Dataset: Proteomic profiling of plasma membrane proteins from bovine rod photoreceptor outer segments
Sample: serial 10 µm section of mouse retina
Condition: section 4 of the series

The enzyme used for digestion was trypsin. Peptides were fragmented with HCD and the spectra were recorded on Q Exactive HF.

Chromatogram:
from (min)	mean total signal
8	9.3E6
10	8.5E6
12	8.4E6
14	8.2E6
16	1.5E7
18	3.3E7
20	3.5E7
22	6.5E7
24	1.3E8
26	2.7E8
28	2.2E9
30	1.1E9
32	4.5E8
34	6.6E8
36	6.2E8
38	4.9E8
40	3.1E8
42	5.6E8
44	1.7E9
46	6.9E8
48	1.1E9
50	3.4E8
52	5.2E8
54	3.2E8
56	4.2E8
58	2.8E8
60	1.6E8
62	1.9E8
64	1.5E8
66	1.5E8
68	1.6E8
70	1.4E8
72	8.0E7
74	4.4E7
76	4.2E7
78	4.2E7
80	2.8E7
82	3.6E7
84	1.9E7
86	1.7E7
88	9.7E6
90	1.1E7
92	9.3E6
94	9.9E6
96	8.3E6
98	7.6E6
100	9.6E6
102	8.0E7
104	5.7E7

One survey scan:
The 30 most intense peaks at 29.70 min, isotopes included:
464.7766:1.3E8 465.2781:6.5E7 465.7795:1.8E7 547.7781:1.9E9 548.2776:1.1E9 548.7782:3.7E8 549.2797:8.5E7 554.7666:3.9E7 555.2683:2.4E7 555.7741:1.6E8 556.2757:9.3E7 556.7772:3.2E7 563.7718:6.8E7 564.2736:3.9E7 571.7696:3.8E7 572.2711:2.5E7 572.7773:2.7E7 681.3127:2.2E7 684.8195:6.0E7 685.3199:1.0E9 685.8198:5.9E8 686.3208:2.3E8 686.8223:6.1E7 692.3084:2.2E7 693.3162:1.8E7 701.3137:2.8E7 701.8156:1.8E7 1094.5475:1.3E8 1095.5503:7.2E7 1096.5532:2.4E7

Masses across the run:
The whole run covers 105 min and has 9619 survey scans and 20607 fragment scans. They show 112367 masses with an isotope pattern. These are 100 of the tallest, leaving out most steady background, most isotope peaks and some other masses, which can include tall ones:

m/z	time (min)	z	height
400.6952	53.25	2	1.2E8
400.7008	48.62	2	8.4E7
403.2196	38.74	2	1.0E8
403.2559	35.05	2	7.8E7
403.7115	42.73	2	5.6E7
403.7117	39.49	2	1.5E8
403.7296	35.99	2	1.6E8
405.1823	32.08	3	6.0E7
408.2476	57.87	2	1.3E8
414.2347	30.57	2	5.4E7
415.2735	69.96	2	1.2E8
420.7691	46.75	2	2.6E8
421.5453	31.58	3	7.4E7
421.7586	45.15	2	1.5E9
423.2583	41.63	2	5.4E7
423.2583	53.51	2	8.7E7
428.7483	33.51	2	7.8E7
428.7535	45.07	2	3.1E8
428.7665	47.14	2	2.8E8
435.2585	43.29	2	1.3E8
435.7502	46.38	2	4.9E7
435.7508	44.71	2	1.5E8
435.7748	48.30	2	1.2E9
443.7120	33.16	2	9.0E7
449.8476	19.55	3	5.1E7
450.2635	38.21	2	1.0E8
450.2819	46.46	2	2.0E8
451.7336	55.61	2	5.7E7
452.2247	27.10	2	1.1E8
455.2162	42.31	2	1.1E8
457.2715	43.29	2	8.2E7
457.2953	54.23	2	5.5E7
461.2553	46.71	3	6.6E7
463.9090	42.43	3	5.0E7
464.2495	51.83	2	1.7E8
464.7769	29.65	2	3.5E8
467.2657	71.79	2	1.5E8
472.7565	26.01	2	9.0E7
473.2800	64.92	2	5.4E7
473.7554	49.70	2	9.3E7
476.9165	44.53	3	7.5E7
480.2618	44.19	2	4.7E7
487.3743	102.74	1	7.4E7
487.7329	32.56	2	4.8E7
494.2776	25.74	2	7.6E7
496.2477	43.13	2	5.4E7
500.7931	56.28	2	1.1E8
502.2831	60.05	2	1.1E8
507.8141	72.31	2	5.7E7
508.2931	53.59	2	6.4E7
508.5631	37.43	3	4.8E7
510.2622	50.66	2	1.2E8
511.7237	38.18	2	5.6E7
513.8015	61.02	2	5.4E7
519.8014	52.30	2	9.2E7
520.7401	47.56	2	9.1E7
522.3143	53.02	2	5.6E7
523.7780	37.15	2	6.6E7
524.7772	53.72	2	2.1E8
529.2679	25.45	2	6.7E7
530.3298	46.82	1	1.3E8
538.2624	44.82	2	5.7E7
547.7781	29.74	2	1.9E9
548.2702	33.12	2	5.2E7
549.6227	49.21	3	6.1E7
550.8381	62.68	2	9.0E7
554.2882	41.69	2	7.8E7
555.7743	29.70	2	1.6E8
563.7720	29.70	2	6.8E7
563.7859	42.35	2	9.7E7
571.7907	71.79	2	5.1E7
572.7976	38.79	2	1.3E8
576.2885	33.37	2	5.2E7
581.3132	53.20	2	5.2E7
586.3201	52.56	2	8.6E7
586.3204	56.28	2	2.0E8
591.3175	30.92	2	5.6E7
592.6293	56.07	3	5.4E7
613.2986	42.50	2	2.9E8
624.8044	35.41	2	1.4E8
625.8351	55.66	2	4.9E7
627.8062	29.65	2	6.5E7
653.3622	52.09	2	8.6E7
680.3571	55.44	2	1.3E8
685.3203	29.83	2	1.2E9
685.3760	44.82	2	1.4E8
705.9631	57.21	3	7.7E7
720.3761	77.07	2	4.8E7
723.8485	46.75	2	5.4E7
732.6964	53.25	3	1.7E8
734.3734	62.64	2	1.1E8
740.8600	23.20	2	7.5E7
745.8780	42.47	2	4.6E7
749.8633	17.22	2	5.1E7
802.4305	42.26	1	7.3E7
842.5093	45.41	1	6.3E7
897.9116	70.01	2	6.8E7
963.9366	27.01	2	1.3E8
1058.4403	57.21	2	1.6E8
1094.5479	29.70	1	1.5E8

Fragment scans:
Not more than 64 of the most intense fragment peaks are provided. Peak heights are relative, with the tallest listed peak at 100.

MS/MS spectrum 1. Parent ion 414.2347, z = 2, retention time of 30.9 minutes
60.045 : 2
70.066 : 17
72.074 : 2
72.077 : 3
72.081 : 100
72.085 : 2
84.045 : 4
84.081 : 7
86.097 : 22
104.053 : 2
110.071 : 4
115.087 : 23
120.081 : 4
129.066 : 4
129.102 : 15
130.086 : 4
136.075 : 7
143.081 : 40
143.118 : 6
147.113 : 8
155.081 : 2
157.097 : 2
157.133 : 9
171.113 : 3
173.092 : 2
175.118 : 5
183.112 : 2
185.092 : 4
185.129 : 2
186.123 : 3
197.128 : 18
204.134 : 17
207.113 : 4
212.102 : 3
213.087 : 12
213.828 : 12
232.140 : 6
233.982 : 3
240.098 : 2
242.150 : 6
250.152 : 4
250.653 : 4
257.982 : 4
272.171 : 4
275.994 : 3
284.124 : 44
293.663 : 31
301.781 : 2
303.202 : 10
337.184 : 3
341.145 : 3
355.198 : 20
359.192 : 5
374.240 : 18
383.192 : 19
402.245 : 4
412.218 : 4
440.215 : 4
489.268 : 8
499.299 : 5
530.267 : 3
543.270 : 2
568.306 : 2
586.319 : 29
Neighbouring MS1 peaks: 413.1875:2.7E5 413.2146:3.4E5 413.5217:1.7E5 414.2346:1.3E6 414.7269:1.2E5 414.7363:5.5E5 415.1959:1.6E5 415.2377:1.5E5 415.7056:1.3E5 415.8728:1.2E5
Marked peaks:
* 70.066 = Imm-P
* 72.081 = Imm-V
* 84.081 = Imm-K-NH3
* 115.087 = a2
* 129.102 = y1-H2O
* 130.086 = y1-NH3
* 143.081 = b2
* 143.118 = int AV-CO
* 147.113 = y1
* 157.097 = int VG
* 171.113 = int AV
* 185.092 = int PD-CO
* 186.123 = y2-H2O
* 197.128 = int VP
* 204.134 = y2
* 213.087 = int PD
* 242.150 = b3
* 284.124 = int PDA
* 293.663 = y6^2
* 303.202 = y3
* 374.240 = y4
* 383.192 = int AVPD
* 440.215 = int PDAVG
* 489.268 = y5
* 568.306 = y6-H2O
* 586.319 = y6
Candidate: AAVPDAVGK
Estimated probability: 99%
Competing matches: none
From: Sodium/potassium-transporting ATPase subunit alpha-3 (Atp1a3, Q6PIC6) (or a close relative)

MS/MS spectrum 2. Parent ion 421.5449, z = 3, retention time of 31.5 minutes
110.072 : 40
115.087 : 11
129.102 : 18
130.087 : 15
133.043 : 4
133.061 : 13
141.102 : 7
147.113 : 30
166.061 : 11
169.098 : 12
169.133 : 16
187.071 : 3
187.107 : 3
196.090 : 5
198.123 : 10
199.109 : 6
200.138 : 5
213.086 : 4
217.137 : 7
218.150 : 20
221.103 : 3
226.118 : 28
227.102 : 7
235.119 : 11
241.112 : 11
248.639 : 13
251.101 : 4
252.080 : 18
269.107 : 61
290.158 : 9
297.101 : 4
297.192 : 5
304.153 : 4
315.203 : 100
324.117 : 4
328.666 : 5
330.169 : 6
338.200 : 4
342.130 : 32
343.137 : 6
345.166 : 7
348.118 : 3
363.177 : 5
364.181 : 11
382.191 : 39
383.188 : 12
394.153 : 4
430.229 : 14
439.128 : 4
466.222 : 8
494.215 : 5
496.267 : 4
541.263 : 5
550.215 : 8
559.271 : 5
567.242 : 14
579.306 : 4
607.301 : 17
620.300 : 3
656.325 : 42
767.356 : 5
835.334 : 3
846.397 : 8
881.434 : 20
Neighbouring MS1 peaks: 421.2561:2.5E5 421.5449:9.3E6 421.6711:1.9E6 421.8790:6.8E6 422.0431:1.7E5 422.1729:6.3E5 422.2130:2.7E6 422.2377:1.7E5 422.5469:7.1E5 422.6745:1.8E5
Marked peaks:
* 110.072 = Imm-H
* 129.102 = y1-H2O
* 130.087 = y1-NH3
* 141.102 = int PA-CO
* 147.113 = y1
* 169.098 = int PA
* 198.123 = int PQ-CO
* 199.109 = int PE-CO
* 200.138 = y2-H2O
* 213.086 = int DP
* 217.137 = a2
* 218.150 = y2
* 226.118 = int PQ
* 227.102 = int PE
* 235.119 = int HP
* 241.112 = int MH-CO
* 269.107 = int MH
* 297.192 = y3-H2O
* 304.153 = b5^2
* 315.203 = y3
* 324.117 = int PED-H2O
* 328.666 = y6^2
* 342.130 = int PED
* 363.177 = int HPQ
* 364.181 = b3-H2O
* 382.191 = b3
* 430.229 = y4
* 494.215 = int MHPQ
* 541.263 = y5-H2O
* 559.271 = y5
* 567.242 = int PQPED
* 579.306 = a5
* 607.301 = b5
* 656.325 = y6
* 767.356 = y7-NH3
* 881.434 = y8
Candidate: LMHPQPEDPAK
Estimated probability: 99%
Competing matches: none
From: S-arrestin (Sag, P20443)

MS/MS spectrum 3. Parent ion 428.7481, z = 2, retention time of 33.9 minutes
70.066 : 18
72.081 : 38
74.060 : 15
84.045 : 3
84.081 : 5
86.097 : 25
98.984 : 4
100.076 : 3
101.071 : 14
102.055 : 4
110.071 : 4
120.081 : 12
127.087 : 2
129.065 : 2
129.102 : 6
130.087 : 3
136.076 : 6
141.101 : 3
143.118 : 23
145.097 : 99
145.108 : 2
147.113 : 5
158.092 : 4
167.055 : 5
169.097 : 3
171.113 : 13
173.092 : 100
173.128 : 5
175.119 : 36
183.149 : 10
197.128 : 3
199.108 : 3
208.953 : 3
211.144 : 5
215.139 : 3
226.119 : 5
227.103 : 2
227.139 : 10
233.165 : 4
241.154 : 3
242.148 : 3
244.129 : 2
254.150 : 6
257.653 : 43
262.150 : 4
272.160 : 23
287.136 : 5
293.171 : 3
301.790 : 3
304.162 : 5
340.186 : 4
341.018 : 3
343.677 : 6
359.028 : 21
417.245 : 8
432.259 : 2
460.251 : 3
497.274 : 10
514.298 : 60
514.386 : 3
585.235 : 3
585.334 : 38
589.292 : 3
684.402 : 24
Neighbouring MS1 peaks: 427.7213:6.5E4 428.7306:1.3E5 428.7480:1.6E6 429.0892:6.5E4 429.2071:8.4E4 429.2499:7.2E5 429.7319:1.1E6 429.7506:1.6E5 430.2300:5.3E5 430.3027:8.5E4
Marked peaks:
* 70.066 = Imm-P
* 72.081 = Imm-V
* 74.060 = a1
* 84.045 = Imm-E-H2O
* 86.097 = Imm-L/I
* 102.055 = Imm-E
* 141.101 = int AP-CO
* 143.118 = int AV-CO
* 145.097 = a2
* 158.092 = y1-NH3
* 169.097 = int AP
* 171.113 = int AV
* 173.092 = b2
* 175.119 = y1
* 183.149 = int PI-CO
* 211.144 = int PI
* 242.148 = int AVA
* 254.150 = b3-H2O
* 257.653 = y4^2
* 272.160 = b3
* 287.136 = y2-NH3
* 293.171 = y5^2
* 304.162 = y2
* 340.186 = int PIE
* 417.245 = y3
* 497.274 = y4-NH3
* 514.298 = y4
* 585.334 = y5
* 684.402 = y6
Candidate: TAVAPIER
Estimated probability: 99%
Competing matches: none
From: ADP/ATP translocase 1 (Slc25a4, P48962) (or a close relative)

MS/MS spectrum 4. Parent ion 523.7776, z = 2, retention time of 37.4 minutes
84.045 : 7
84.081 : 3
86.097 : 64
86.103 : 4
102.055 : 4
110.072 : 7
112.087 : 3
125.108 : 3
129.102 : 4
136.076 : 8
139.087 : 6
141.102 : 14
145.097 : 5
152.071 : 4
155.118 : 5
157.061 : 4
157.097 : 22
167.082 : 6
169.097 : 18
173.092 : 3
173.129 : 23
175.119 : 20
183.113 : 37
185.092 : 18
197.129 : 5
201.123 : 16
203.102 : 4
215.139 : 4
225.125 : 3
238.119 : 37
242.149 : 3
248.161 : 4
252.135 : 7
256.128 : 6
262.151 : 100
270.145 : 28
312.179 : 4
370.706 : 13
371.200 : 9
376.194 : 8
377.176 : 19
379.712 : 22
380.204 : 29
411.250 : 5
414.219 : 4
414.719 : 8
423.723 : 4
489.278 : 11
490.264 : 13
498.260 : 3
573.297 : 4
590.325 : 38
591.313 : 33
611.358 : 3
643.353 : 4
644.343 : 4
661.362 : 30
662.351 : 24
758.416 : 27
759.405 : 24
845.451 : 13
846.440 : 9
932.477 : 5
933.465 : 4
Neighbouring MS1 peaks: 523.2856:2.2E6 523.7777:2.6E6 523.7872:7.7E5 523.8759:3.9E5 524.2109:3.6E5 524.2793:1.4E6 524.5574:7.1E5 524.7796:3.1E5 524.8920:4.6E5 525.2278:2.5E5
Marked peaks:
* 86.097 = Imm-L/I
* 112.087 = Imm-R-NH3
* 141.102 = int PA-CO
* 145.097 = int AT-CO
* 157.097 = int SP-CO
* 167.082 = int SP-H2O
* 169.097 = int PA
* 173.092 = int AT
* 173.129 = a2
* 175.119 = y1
* 183.113 = b2-H2O
* 185.092 = int SP
* 197.129 = int TL-H2O
* 201.123 = b2
* 215.139 = int TL
* 238.119 = int SPA-H2O
* 256.128 = int SPA
* 262.151 = y2
* 270.145 = b3-H2O
* 371.200 = y7-H2O^2
* 377.176 = y3
* 380.204 = y7^2
* 414.719 = y8-H2O^2
* 423.723 = y8^2
* 490.264 = y4
* 498.260 = int PATLN[+0.9840]
* 573.297 = y5-H2O
* 591.313 = y5
* 644.343 = y6-H2O
* 662.351 = y6
* 759.405 = y7
* 846.440 = y8
* 933.465 = y9
Candidate: LSSPATLN[+0.9840]SR
Estimated probability: 98%
Competing matches: none
From: Trypsin (P00761, Sus scrofa), a common contaminant

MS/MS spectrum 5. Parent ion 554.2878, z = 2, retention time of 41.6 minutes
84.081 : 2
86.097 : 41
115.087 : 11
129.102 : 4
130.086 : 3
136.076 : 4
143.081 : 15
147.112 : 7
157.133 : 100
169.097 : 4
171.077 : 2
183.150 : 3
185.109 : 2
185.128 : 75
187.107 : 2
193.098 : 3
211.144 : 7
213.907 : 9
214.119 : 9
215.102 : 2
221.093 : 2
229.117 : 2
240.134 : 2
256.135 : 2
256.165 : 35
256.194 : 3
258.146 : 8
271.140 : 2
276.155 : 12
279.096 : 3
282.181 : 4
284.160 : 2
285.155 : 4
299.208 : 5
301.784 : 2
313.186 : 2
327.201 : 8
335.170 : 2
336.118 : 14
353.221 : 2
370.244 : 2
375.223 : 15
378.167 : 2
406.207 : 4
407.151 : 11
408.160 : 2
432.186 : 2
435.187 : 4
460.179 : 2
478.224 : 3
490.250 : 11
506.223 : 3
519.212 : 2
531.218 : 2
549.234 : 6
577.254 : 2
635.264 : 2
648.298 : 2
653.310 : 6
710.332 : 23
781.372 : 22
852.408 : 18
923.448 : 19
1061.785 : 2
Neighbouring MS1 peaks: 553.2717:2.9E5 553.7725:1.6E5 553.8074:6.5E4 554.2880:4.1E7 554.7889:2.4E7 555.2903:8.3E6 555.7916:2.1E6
Marked peaks:
* 84.081 = Imm-K-NH3
* 86.097 = Imm-L/I
* 115.087 = int AA-CO
* 129.102 = y1-H2O
* 130.086 = y1-NH3
* 136.076 = Imm-Y
* 143.081 = int AA
* 147.112 = y1
* 157.133 = a2
* 185.128 = b2
* 187.107 = int DV-CO
* 193.098 = int GY-CO
* 214.119 = int AAA
* 215.102 = int DV
* 221.093 = int GY
* 229.117 = int VE
* 256.165 = b3
* 258.146 = y2-H2O
* 271.140 = int AAAG
* 276.155 = y2
* 279.096 = int YD
* 299.208 = a4
* 327.201 = b4
* 336.118 = int GYD
* 375.223 = y3
* 378.167 = int YDV
* 435.187 = int GYDV
* 490.250 = y4
* 653.310 = y5
* 710.332 = y6
* 781.372 = y7
* 852.408 = y8
* 923.448 = y9
Candidate: ALAAAGYDVEK
Estimated probability: 99%
Competing matches: none
From: Histone H1.2 (H1-2, P15864) (or a close relative)

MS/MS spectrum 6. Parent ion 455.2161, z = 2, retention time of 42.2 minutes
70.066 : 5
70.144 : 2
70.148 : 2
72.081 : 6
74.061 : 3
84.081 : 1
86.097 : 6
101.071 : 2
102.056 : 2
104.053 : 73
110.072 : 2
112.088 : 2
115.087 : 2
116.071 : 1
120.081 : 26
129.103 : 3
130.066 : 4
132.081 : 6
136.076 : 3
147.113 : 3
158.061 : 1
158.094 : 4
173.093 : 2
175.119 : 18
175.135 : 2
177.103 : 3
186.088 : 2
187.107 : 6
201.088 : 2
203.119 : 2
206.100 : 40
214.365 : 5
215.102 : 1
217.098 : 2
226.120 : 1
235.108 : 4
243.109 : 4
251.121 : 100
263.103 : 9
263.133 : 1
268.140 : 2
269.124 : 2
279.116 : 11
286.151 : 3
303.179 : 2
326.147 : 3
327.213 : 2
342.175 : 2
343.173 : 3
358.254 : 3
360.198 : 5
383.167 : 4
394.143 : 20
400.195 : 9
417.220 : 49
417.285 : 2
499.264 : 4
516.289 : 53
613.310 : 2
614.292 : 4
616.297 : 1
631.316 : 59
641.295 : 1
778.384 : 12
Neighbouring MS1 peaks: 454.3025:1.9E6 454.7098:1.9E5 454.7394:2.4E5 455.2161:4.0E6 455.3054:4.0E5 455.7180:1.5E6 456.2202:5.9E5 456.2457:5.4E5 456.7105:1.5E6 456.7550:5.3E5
Marked peaks:
* 72.081 = Imm-V
* 101.071 = Imm-Q
* 104.053 = Imm-M
* 112.088 = Imm-R-NH3
* 120.081 = Imm-F
* 158.094 = y1-NH3
* 175.119 = y1
* 186.088 = int GQ
* 187.107 = int DV-CO
* 215.102 = int DV
* 235.108 = int FD-CO
* 243.109 = int GGQ
* 251.121 = a2
* 263.103 = int FD
* 279.116 = b2
* 286.151 = y2-NH3
* 303.179 = y2
* 342.175 = int VGGQ
* 343.173 = y3-NH3
* 360.198 = y3
* 394.143 = b3
* 400.195 = y4-NH3
* 417.220 = y4
* 499.264 = y5-NH3
* 516.289 = y5
* 613.310 = y6-H2O
* 614.292 = y6-NH3
* 631.316 = y6
* 778.384 = y7
Candidate: MFDVGGQR
Estimated probability: 99%
Competing matches: none
From: Guanine nucleotide-binding protein G(t) subunit alpha-1 (Gnat1, P20612) (or a close relative)

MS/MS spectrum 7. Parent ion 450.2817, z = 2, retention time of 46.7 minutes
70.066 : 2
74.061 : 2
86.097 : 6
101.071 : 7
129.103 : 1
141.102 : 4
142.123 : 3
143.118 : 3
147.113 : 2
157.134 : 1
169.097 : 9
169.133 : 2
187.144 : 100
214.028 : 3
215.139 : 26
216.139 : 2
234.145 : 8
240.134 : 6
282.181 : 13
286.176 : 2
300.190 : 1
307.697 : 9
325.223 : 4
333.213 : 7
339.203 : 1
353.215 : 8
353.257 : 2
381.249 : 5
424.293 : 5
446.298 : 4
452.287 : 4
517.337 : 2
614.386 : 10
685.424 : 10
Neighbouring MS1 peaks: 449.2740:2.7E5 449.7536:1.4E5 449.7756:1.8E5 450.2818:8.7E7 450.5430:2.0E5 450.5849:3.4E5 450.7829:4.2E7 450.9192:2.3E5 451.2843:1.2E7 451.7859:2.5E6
Marked peaks:
* 70.066 = Imm-P
* 74.061 = a1
* 86.097 = Imm-L/I
* 129.103 = y1-H2O
* 141.102 = int AP-CO
* 147.113 = y1
* 169.097 = int AP
* 187.144 = a2
* 215.139 = b2
* 234.145 = y2
* 240.134 = int APA
* 282.181 = int IAP
* 286.176 = b3
* 300.190 = int LVS
* 307.697 = y6^2
* 333.213 = y3
* 381.249 = int PALV
* 446.298 = y4
* 517.337 = y5
* 614.386 = y6
* 685.424 = y7
Candidate: TIAPALVSK
Estimated probability: 99%
Competing matches: none
From: Alpha-enolase (Eno1, P17182)

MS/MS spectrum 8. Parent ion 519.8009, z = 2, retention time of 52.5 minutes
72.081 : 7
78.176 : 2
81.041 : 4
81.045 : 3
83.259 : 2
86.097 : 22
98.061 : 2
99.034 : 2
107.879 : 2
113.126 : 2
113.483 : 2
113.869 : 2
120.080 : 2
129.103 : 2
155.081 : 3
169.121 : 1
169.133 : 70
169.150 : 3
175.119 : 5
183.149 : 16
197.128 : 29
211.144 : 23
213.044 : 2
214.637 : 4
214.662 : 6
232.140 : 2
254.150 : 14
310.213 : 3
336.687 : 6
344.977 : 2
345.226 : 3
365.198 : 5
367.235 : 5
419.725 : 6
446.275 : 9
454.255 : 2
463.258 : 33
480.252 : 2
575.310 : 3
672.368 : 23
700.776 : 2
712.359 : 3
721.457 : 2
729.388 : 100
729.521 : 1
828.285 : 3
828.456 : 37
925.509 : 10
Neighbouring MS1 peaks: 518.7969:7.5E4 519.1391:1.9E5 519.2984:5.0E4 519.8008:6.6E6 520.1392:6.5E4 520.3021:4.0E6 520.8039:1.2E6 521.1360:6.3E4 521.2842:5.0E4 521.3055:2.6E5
Marked peaks:
* 72.081 = Imm-V
* 86.097 = Imm-L/I
* 155.081 = int GP
* 169.133 = int PV-CO
* 175.119 = y1
* 183.149 = a2
* 197.128 = int PV
* 211.144 = b2
* 232.140 = y2
* 254.150 = int PVG
* 310.213 = b3
* 336.687 = y6^2
* 345.226 = y3
* 365.198 = y7^2
* 367.235 = b4
* 446.275 = y4
* 454.255 = y9-H2O^2
* 463.258 = y9^2
* 575.310 = y5
* 672.368 = y6
* 712.359 = y7-NH3
* 729.388 = y7
* 828.456 = y8
* 925.509 = y9
Candidate: IPVGPETLGR
Estimated probability: 99%
Competing matches: none
From: ATP synthase F(1) complex catalytic subunit beta, mitochondrial (Atp5f1b, P56480)

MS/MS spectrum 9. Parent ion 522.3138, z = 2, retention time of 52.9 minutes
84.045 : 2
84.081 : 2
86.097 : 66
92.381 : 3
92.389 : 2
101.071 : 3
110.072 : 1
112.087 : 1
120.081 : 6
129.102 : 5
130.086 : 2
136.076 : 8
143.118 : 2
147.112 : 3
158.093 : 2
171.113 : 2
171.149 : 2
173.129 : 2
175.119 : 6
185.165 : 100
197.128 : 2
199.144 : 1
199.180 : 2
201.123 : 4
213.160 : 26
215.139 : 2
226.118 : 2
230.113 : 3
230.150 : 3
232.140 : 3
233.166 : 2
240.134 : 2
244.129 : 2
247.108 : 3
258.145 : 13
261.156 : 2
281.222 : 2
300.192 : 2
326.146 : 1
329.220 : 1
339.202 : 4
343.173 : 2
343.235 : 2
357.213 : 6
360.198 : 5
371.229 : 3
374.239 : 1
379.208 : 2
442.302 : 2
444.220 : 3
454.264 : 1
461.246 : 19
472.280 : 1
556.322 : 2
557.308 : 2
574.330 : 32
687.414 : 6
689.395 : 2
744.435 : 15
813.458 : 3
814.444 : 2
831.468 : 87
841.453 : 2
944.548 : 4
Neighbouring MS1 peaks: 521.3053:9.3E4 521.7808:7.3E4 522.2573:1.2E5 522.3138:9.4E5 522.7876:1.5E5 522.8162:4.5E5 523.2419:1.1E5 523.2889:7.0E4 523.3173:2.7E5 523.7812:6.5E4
Marked peaks:
* 84.045 = Imm-Q-NH3
* 86.097 = Imm-L/I
* 101.071 = Imm-Q
* 112.087 = Imm-R-NH3
* 143.118 = int GI-CO
* 158.093 = y1-NH3
* 171.113 = int GI
* 173.129 = int IS-CO
* 175.119 = y1
* 185.165 = a2
* 197.128 = int LT-H2O
* 201.123 = int IS
* 213.160 = b2
* 215.139 = int LT
* 230.113 = int TQ
* 232.140 = y2
* 240.134 = int ISG-H2O
* 258.145 = int ISG
* 300.192 = b3
* 329.220 = a4
* 339.202 = b4-H2O
* 343.173 = y3-NH3
* 357.213 = b4
* 360.198 = y3
* 371.229 = int ISGI
* 444.220 = y4-NH3
* 461.246 = y4
* 556.322 = y5-H2O
* 557.308 = y5-NH3
* 574.330 = y5
* 687.414 = y6
* 744.435 = y7
* 813.458 = y8-H2O
* 814.444 = y8-NH3
* 831.468 = y8
* 944.548 = y9
Candidate: VISGILTQGR
Estimated probability: 99%
Competing matches: none
From: Retinoschisin (Rs1, Q9Z1L4)

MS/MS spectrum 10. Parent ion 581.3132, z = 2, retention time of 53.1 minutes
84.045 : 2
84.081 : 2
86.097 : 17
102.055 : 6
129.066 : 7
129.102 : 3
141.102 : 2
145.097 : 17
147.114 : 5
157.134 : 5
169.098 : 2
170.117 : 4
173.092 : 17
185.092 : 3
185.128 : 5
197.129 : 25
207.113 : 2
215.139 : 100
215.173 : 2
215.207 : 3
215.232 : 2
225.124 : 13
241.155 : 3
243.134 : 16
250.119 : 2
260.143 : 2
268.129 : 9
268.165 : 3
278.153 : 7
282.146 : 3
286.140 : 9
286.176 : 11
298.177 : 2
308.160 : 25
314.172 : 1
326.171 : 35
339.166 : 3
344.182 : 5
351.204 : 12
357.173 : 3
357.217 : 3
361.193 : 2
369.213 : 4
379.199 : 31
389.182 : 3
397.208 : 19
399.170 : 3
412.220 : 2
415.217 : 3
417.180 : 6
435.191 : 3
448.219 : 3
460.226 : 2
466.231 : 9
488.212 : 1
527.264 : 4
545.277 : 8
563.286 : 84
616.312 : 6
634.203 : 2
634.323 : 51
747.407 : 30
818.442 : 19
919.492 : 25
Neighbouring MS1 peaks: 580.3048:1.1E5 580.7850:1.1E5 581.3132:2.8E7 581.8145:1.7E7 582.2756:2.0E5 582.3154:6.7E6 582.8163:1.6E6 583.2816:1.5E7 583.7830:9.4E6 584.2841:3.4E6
Marked peaks:
* 84.045 = Imm-E-H2O
* 84.081 = Imm-K-NH3
* 86.097 = Imm-L/I
* 102.055 = a1
* 129.102 = y1-H2O
* 141.102 = int AP-CO
* 145.097 = int TA-CO
* 147.114 = y1
* 157.134 = int AL-CO
* 169.098 = int AP
* 173.092 = int TA
* 185.092 = int PS
* 185.128 = int AL
* 215.139 = a2
* 225.124 = b2-H2O
* 243.134 = b2
* 260.143 = y2-H2O
* 268.129 = int PST-H2O
* 268.165 = int ITA-H2O
* 278.153 = y2
* 282.146 = y5^2
* 286.140 = int PST
* 286.176 = int ITA
* 326.171 = b3-H2O
* 344.182 = b3
* 361.193 = y3-H2O
* 369.213 = int LAPS
* 379.199 = y3
* 397.208 = b4-H2O
* 415.217 = b4
* 417.180 = int PSTM
* 448.219 = y4-H2O
* 466.231 = y4
* 545.277 = y5-H2O
* 563.286 = y5
* 616.312 = y6-H2O
* 634.323 = y6
* 747.407 = y7
* 818.442 = y8
* 919.492 = y9
Candidate: EITALAPSTMK
Estimated probability: 99%
Competing matches: none
From: Actin, cytoplasmic 2 (Actg1, P63260) (or a close relative)

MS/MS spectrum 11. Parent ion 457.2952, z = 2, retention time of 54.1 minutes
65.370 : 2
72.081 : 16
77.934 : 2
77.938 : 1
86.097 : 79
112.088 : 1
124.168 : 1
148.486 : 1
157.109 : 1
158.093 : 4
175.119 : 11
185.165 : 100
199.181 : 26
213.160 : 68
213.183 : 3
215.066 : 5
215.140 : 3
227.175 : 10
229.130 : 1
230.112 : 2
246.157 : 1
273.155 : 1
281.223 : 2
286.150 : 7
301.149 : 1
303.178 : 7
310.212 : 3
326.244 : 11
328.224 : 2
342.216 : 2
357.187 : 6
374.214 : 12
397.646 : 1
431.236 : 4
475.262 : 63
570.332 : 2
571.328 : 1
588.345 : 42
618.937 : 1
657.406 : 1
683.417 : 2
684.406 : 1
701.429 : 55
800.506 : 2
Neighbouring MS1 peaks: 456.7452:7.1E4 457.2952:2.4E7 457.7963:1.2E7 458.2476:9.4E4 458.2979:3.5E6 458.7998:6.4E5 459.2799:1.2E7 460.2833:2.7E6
Marked peaks:
* 72.081 = Imm-V
* 86.097 = Imm-L/I
* 112.088 = Imm-R-NH3
* 157.109 = y1-H2O
* 158.093 = y1-NH3
* 175.119 = y1
* 185.165 = a2
* 199.181 = int II-CO
* 213.160 = b2
* 215.140 = int IT
* 227.175 = int II
* 229.130 = y2-NH3
* 230.112 = int TAG
* 246.157 = y2
* 286.150 = y3-NH3
* 301.149 = int TAGA
* 303.178 = y3
* 310.212 = int IIT-H2O
* 326.244 = b3
* 328.224 = int IIT
* 342.216 = y7-H2O^2
* 357.187 = y4-NH3
* 374.214 = y4
* 475.262 = y5
* 570.332 = y6-H2O
* 588.345 = y6
* 683.417 = y7-H2O
* 684.406 = y7-NH3
* 701.429 = y7
* 800.506 = y8
Candidate: LVIITAGAR
Estimated probability: 99%
Competing matches: none
From: L-lactate dehydrogenase A chain (Ldha, P06151) (or a close relative)

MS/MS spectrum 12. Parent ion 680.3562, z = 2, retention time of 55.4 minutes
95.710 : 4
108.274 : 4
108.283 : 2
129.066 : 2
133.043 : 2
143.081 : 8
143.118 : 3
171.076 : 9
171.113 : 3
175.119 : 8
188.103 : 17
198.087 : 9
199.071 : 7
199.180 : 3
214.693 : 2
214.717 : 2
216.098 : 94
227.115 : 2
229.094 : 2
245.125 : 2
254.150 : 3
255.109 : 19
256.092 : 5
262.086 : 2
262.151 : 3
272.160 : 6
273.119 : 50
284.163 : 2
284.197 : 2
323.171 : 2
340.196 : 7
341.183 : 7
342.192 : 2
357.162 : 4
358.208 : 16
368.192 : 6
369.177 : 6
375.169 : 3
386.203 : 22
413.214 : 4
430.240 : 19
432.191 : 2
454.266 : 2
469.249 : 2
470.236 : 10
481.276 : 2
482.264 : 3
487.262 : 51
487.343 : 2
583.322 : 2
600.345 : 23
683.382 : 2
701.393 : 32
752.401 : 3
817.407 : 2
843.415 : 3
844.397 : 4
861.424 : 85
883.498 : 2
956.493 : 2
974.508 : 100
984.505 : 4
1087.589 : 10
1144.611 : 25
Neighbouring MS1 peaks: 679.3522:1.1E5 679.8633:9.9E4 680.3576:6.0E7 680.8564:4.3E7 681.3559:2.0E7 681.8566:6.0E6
Marked peaks:
* 133.043 = Imm-C(cam)
* 143.118 = int GI-CO
* 171.113 = int GI
* 175.119 = y1
* 188.103 = a2
* 198.087 = b2-H2O
* 199.071 = b2-NH3
* 216.098 = b2
* 245.125 = a3
* 254.150 = int TGI-H2O
* 255.109 = b3-H2O
* 256.092 = b3-NH3
* 262.086 = int C[+57.0215]T
* 262.151 = y2
* 272.160 = int TGI
* 273.119 = b3
* 284.197 = int GII
* 342.192 = y7-H2O^2
* 357.162 = int IC[+57.0215]T-H2O
* 358.208 = a4
* 368.192 = b4-H2O
* 369.177 = b4-NH3
* 375.169 = int IC[+57.0215]T
* 386.203 = b4
* 413.214 = y4-NH3
* 430.240 = y4
* 432.191 = int C[+57.0215]TIG
* 469.249 = y5-H2O
* 470.236 = y5-NH3
* 481.276 = b5-H2O
* 482.264 = b5-NH3
* 487.262 = y5
* 583.322 = y6-NH3
* 600.345 = y6
* 683.382 = y7-H2O
* 701.393 = y7
* 843.415 = y8-H2O
* 844.397 = y8-NH3
* 861.424 = y8
* 956.493 = y9-H2O
* 974.508 = y9
* 1087.589 = y10
* 1144.611 = y11
Candidate: NTGIIC[+57.0215]TIGPASR
Estimated probability: 99%
Competing matches: none
From: Pyruvate kinase PKM (Pkm, P52480)

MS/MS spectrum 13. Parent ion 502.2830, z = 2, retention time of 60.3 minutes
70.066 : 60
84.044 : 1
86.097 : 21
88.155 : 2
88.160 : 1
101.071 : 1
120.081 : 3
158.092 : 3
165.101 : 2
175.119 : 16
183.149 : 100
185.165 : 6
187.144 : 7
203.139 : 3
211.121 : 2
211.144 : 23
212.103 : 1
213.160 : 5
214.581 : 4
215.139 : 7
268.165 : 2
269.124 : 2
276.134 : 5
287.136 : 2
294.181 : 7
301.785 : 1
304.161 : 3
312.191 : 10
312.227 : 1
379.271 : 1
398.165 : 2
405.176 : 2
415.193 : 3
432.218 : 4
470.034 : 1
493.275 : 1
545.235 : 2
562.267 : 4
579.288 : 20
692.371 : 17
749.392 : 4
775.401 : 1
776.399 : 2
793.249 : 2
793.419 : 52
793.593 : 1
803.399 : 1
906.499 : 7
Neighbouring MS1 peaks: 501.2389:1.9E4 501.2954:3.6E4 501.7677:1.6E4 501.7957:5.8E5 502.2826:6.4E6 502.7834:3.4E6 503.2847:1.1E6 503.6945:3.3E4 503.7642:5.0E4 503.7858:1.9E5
Marked peaks:
* 70.066 = Imm-P
* 84.044 = Imm-E-H2O
* 86.097 = Imm-L/I
* 101.071 = Imm-Q
* 120.081 = Imm-F
* 158.092 = y1-NH3
* 175.119 = y1
* 183.149 = a2
* 187.144 = int IT-CO
* 211.144 = b2
* 215.139 = int IT
* 276.134 = int FQ
* 287.136 = y2-NH3
* 294.181 = b3-H2O
* 304.161 = y2
* 312.191 = b3
* 405.176 = int FQE
* 415.193 = y3-NH3
* 432.218 = y3
* 493.275 = precursor-H2O^2
* 562.267 = y4-NH3
* 579.288 = y4
* 692.371 = y5
* 775.401 = y6-H2O
* 776.399 = y6-NH3
* 793.419 = y6
* 906.499 = y7
Candidate: PITIFQER
Estimated probability: 99%
Competing matches: none
From: Glyceraldehyde-3-phosphate dehydrogenase (Gapdh, P16858)

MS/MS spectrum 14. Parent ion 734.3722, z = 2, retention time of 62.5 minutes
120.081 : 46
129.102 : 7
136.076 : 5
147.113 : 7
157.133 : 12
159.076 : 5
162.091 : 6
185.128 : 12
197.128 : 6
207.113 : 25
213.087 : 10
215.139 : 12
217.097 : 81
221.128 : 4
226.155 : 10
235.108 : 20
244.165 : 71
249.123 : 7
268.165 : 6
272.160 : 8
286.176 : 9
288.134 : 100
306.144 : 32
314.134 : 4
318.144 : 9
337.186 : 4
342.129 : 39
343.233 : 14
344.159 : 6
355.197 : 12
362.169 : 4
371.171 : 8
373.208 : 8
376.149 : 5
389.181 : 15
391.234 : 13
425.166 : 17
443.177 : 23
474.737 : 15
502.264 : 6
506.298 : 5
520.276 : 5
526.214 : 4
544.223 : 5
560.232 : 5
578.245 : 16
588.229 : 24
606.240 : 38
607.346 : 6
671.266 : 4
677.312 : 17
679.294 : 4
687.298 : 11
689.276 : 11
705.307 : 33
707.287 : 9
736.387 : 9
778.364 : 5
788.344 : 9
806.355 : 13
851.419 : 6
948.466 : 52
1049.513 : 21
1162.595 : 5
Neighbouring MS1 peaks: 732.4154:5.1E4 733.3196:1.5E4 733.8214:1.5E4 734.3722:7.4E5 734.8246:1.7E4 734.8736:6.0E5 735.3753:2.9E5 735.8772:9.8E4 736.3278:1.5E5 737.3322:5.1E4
Marked peaks:
* 120.081 = Imm-F
* 129.102 = y1-H2O
* 136.076 = Imm-Y
* 147.113 = y1
* 157.133 = int AL-CO
* 159.076 = int SA
* 185.128 = int AL
* 197.128 = int VP
* 207.113 = a2
* 213.087 = int PD
* 215.139 = int LT
* 217.097 = b2-H2O
* 226.155 = y2-H2O
* 235.108 = b2
* 244.165 = y2
* 268.165 = int ALT-H2O
* 272.160 = int SAL
* 286.176 = int ALT
* 288.134 = b3-H2O
* 306.144 = b3
* 314.134 = int TPD
* 342.129 = int PDE
* 343.233 = y3
* 373.208 = int SALT
* 443.177 = int TPDE
* 474.737 = y8^2
* 502.264 = b5-H2O
* 506.298 = y4
* 520.276 = b5
* 606.240 = int PDETY
* 607.346 = y5
* 705.307 = int PDETYV
* 736.387 = y6
* 851.419 = y7
* 948.466 = y8
* 1049.513 = y9
* 1162.595 = y10
Candidate: FSALTPDETYVPK
Estimated probability: 99%
Competing matches: none
From: Albumin (ALB, P02769, Bos taurus)

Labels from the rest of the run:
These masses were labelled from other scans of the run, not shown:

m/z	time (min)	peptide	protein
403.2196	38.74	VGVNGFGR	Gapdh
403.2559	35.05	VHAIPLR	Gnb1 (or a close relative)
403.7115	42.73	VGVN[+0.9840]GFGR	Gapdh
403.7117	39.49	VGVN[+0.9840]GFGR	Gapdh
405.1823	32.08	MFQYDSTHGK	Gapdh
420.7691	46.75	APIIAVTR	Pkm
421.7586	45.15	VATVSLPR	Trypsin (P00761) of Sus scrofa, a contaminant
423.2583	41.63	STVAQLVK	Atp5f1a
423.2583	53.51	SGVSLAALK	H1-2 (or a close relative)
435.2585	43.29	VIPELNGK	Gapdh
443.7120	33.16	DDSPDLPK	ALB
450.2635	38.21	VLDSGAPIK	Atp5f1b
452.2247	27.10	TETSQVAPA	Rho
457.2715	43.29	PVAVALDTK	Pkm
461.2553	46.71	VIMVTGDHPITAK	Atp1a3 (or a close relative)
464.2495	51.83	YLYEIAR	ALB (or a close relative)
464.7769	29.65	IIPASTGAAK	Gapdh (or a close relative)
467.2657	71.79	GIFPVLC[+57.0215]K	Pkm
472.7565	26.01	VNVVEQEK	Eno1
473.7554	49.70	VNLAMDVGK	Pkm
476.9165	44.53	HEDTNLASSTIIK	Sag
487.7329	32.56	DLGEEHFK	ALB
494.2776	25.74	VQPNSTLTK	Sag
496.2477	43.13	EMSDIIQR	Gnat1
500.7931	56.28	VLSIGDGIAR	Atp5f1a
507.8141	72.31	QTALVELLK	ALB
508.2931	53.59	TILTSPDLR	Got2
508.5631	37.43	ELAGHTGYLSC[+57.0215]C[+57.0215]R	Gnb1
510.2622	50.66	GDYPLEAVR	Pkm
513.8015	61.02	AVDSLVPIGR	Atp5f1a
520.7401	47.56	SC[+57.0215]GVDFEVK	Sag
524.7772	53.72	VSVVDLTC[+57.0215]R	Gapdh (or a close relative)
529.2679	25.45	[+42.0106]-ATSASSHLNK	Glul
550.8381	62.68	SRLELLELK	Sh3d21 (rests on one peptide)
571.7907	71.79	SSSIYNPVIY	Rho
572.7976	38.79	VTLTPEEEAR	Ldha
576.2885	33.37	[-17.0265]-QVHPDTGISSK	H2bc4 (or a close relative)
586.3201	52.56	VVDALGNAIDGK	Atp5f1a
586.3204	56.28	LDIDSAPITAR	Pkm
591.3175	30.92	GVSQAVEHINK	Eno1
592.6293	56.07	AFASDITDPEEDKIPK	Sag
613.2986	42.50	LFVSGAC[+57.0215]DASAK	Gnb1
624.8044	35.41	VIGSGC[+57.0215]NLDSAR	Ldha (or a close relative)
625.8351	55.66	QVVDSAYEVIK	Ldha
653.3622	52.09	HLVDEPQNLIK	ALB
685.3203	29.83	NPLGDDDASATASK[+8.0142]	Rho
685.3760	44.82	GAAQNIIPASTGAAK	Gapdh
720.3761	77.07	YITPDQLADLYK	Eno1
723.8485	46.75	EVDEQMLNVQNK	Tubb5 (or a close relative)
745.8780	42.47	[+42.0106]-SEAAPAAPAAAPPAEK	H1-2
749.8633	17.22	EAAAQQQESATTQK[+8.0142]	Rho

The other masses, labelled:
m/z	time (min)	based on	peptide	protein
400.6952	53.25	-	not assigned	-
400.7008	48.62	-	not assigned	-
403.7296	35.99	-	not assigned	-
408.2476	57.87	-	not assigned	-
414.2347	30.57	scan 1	AAVPDAVGK	Atp1a3 (or a close relative)
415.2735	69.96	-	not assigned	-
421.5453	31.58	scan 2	LMHPQPEDPAK	Sag
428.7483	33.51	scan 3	TAVAPIER	Slc25a4 (or a close relative)
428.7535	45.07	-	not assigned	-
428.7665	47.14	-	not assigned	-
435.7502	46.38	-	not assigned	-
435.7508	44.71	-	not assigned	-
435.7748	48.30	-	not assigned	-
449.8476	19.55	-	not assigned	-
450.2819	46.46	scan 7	TIAPALVSK	Eno1
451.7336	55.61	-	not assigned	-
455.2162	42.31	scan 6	MFDVGGQR	Gnat1 (or a close relative)
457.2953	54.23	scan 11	LVIITAGAR	Ldha (or a close relative)
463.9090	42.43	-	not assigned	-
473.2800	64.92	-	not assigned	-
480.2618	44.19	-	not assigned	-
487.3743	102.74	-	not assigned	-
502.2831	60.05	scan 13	PITIFQER	Gapdh
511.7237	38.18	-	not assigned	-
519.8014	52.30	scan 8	IPVGPETLGR	Atp5f1b
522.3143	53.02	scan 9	VISGILTQGR	Rs1
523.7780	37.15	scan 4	LSSPATLN[+0.9840]SR	Trypsin (P00761) of Sus scrofa, a contaminant
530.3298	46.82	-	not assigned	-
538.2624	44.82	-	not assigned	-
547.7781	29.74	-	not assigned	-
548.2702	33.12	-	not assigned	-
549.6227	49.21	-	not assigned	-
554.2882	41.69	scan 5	ALAAAGYDVEK	H1-2 (or a close relative)
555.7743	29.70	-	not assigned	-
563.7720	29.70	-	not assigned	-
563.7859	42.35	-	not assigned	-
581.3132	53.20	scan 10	EITALAPSTMK	Actg1 (or a close relative)
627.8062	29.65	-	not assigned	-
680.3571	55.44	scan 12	NTGIIC[+57.0215]TIGPASR	Pkm
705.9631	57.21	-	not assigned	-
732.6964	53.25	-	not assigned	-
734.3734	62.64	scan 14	FSALTPDETYVPK	ALB
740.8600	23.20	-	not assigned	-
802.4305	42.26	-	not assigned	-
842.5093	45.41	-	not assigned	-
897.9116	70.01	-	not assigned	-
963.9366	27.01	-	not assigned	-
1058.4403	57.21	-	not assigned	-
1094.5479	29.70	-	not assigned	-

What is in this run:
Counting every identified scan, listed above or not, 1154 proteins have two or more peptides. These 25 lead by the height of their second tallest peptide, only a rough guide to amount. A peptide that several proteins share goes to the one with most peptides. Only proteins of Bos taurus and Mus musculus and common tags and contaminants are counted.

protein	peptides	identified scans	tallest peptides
Trypsin (P00761, Sus scrofa), a common contaminant	24	154	1.5E9 6.9E8 2.2E7
Glyceraldehyde-3-phosphate dehydrogenase (Gapdh, P16858)	38	168	3.5E8 2.1E8 1.5E8
Pyruvate kinase PKM (Pkm, P52480)	57	171	2.6E8 2.0E8 1.5E8
Guanine nucleotide-binding protein G(I)/G(S)/G(T) subunit beta-1 (Gnb1, P62874)	28	68	2.9E8 1.9E8 7.8E7
Albumin (ALB, P02769, Bos taurus)	66	191	2.3E8 1.7E8 1.1E8
L-lactate dehydrogenase A chain (Ldha, P06151)	23	67	1.4E8 1.3E8 5.5E7
Alpha-enolase (Eno1, P17182)	35	106	2.0E8 1.2E8 9.0E7
Rhodopsin (Rho, P15409)	14	90	1.2E9 1.1E8 5.1E7
ATP synthase F(1) complex catalytic subunit beta, mitochondrial (Atp5f1b, P56480)	34	96	1.0E8 9.2E7 4.1E7
Histone H1.2 (H1-2, P15864)	9	23	1.0E8 8.7E7 7.8E7
ATP synthase F(1) complex subunit alpha, mitochondrial (Atp5f1a, Q03265)	33	94	1.1E8 8.6E7 8.4E7
Guanine nucleotide-binding protein G(t) subunit alpha-1 (Gnat1, P20612)	27	125	1.1E8 8.1E7 5.4E7
S-arrestin (Sag, P20443)	52	148	9.1E7 7.6E7 7.5E7
Sodium/potassium-transporting ATPase subunit alpha-3 (Atp1a3, Q6PIC6)	61	158	6.6E7 6.4E7 5.4E7
Histone H2B type 1-C/E/G (H2bc4, Q6ZWY9) (or a close relative)	9	28	2.1E8 5.2E7 2.1E7
Actin, cytoplasmic 2 (Actg1, P63260) (or a close relative)	17	93	5.2E7 5.0E7 2.5E7
ADP/ATP translocase 2 (Slc25a5, P51881)	10	24	4.5E7 4.5E7 3.3E7
Fructose-bisphosphate aldolase A (Aldoa, P05064)	30	58	4.3E7 4.1E7 2.9E7
Heat shock protein HSP 90-alpha (Hsp90aa1, P07901)	34	86	4.5E7 4.0E7 3.6E7
ADP/ATP translocase 1 (Slc25a4, P48962)	25	53	7.8E7 3.4E7 2.7E7
Retinal-specific phospholipid-transporting ATPase ABCA4 (Abca4, O35600)	30	43	3.3E7 3.3E7 1.2E7
Tubulin beta-5 chain (Tubb5, P99024)	36	114	5.4E7 3.1E7 2.6E7
Peripherin-2 (Prph2, P15499)	7	15	4.5E7 3.1E7 1.7E7
Elongation factor 1-alpha 1 (Eef1a1, P10126)	20	41	5.5E7 3.0E7 2.7E7
Phosphoglycerate kinase 1 (Pgk1, P09411)	31	71	3.7E7 2.9E7 1.8E7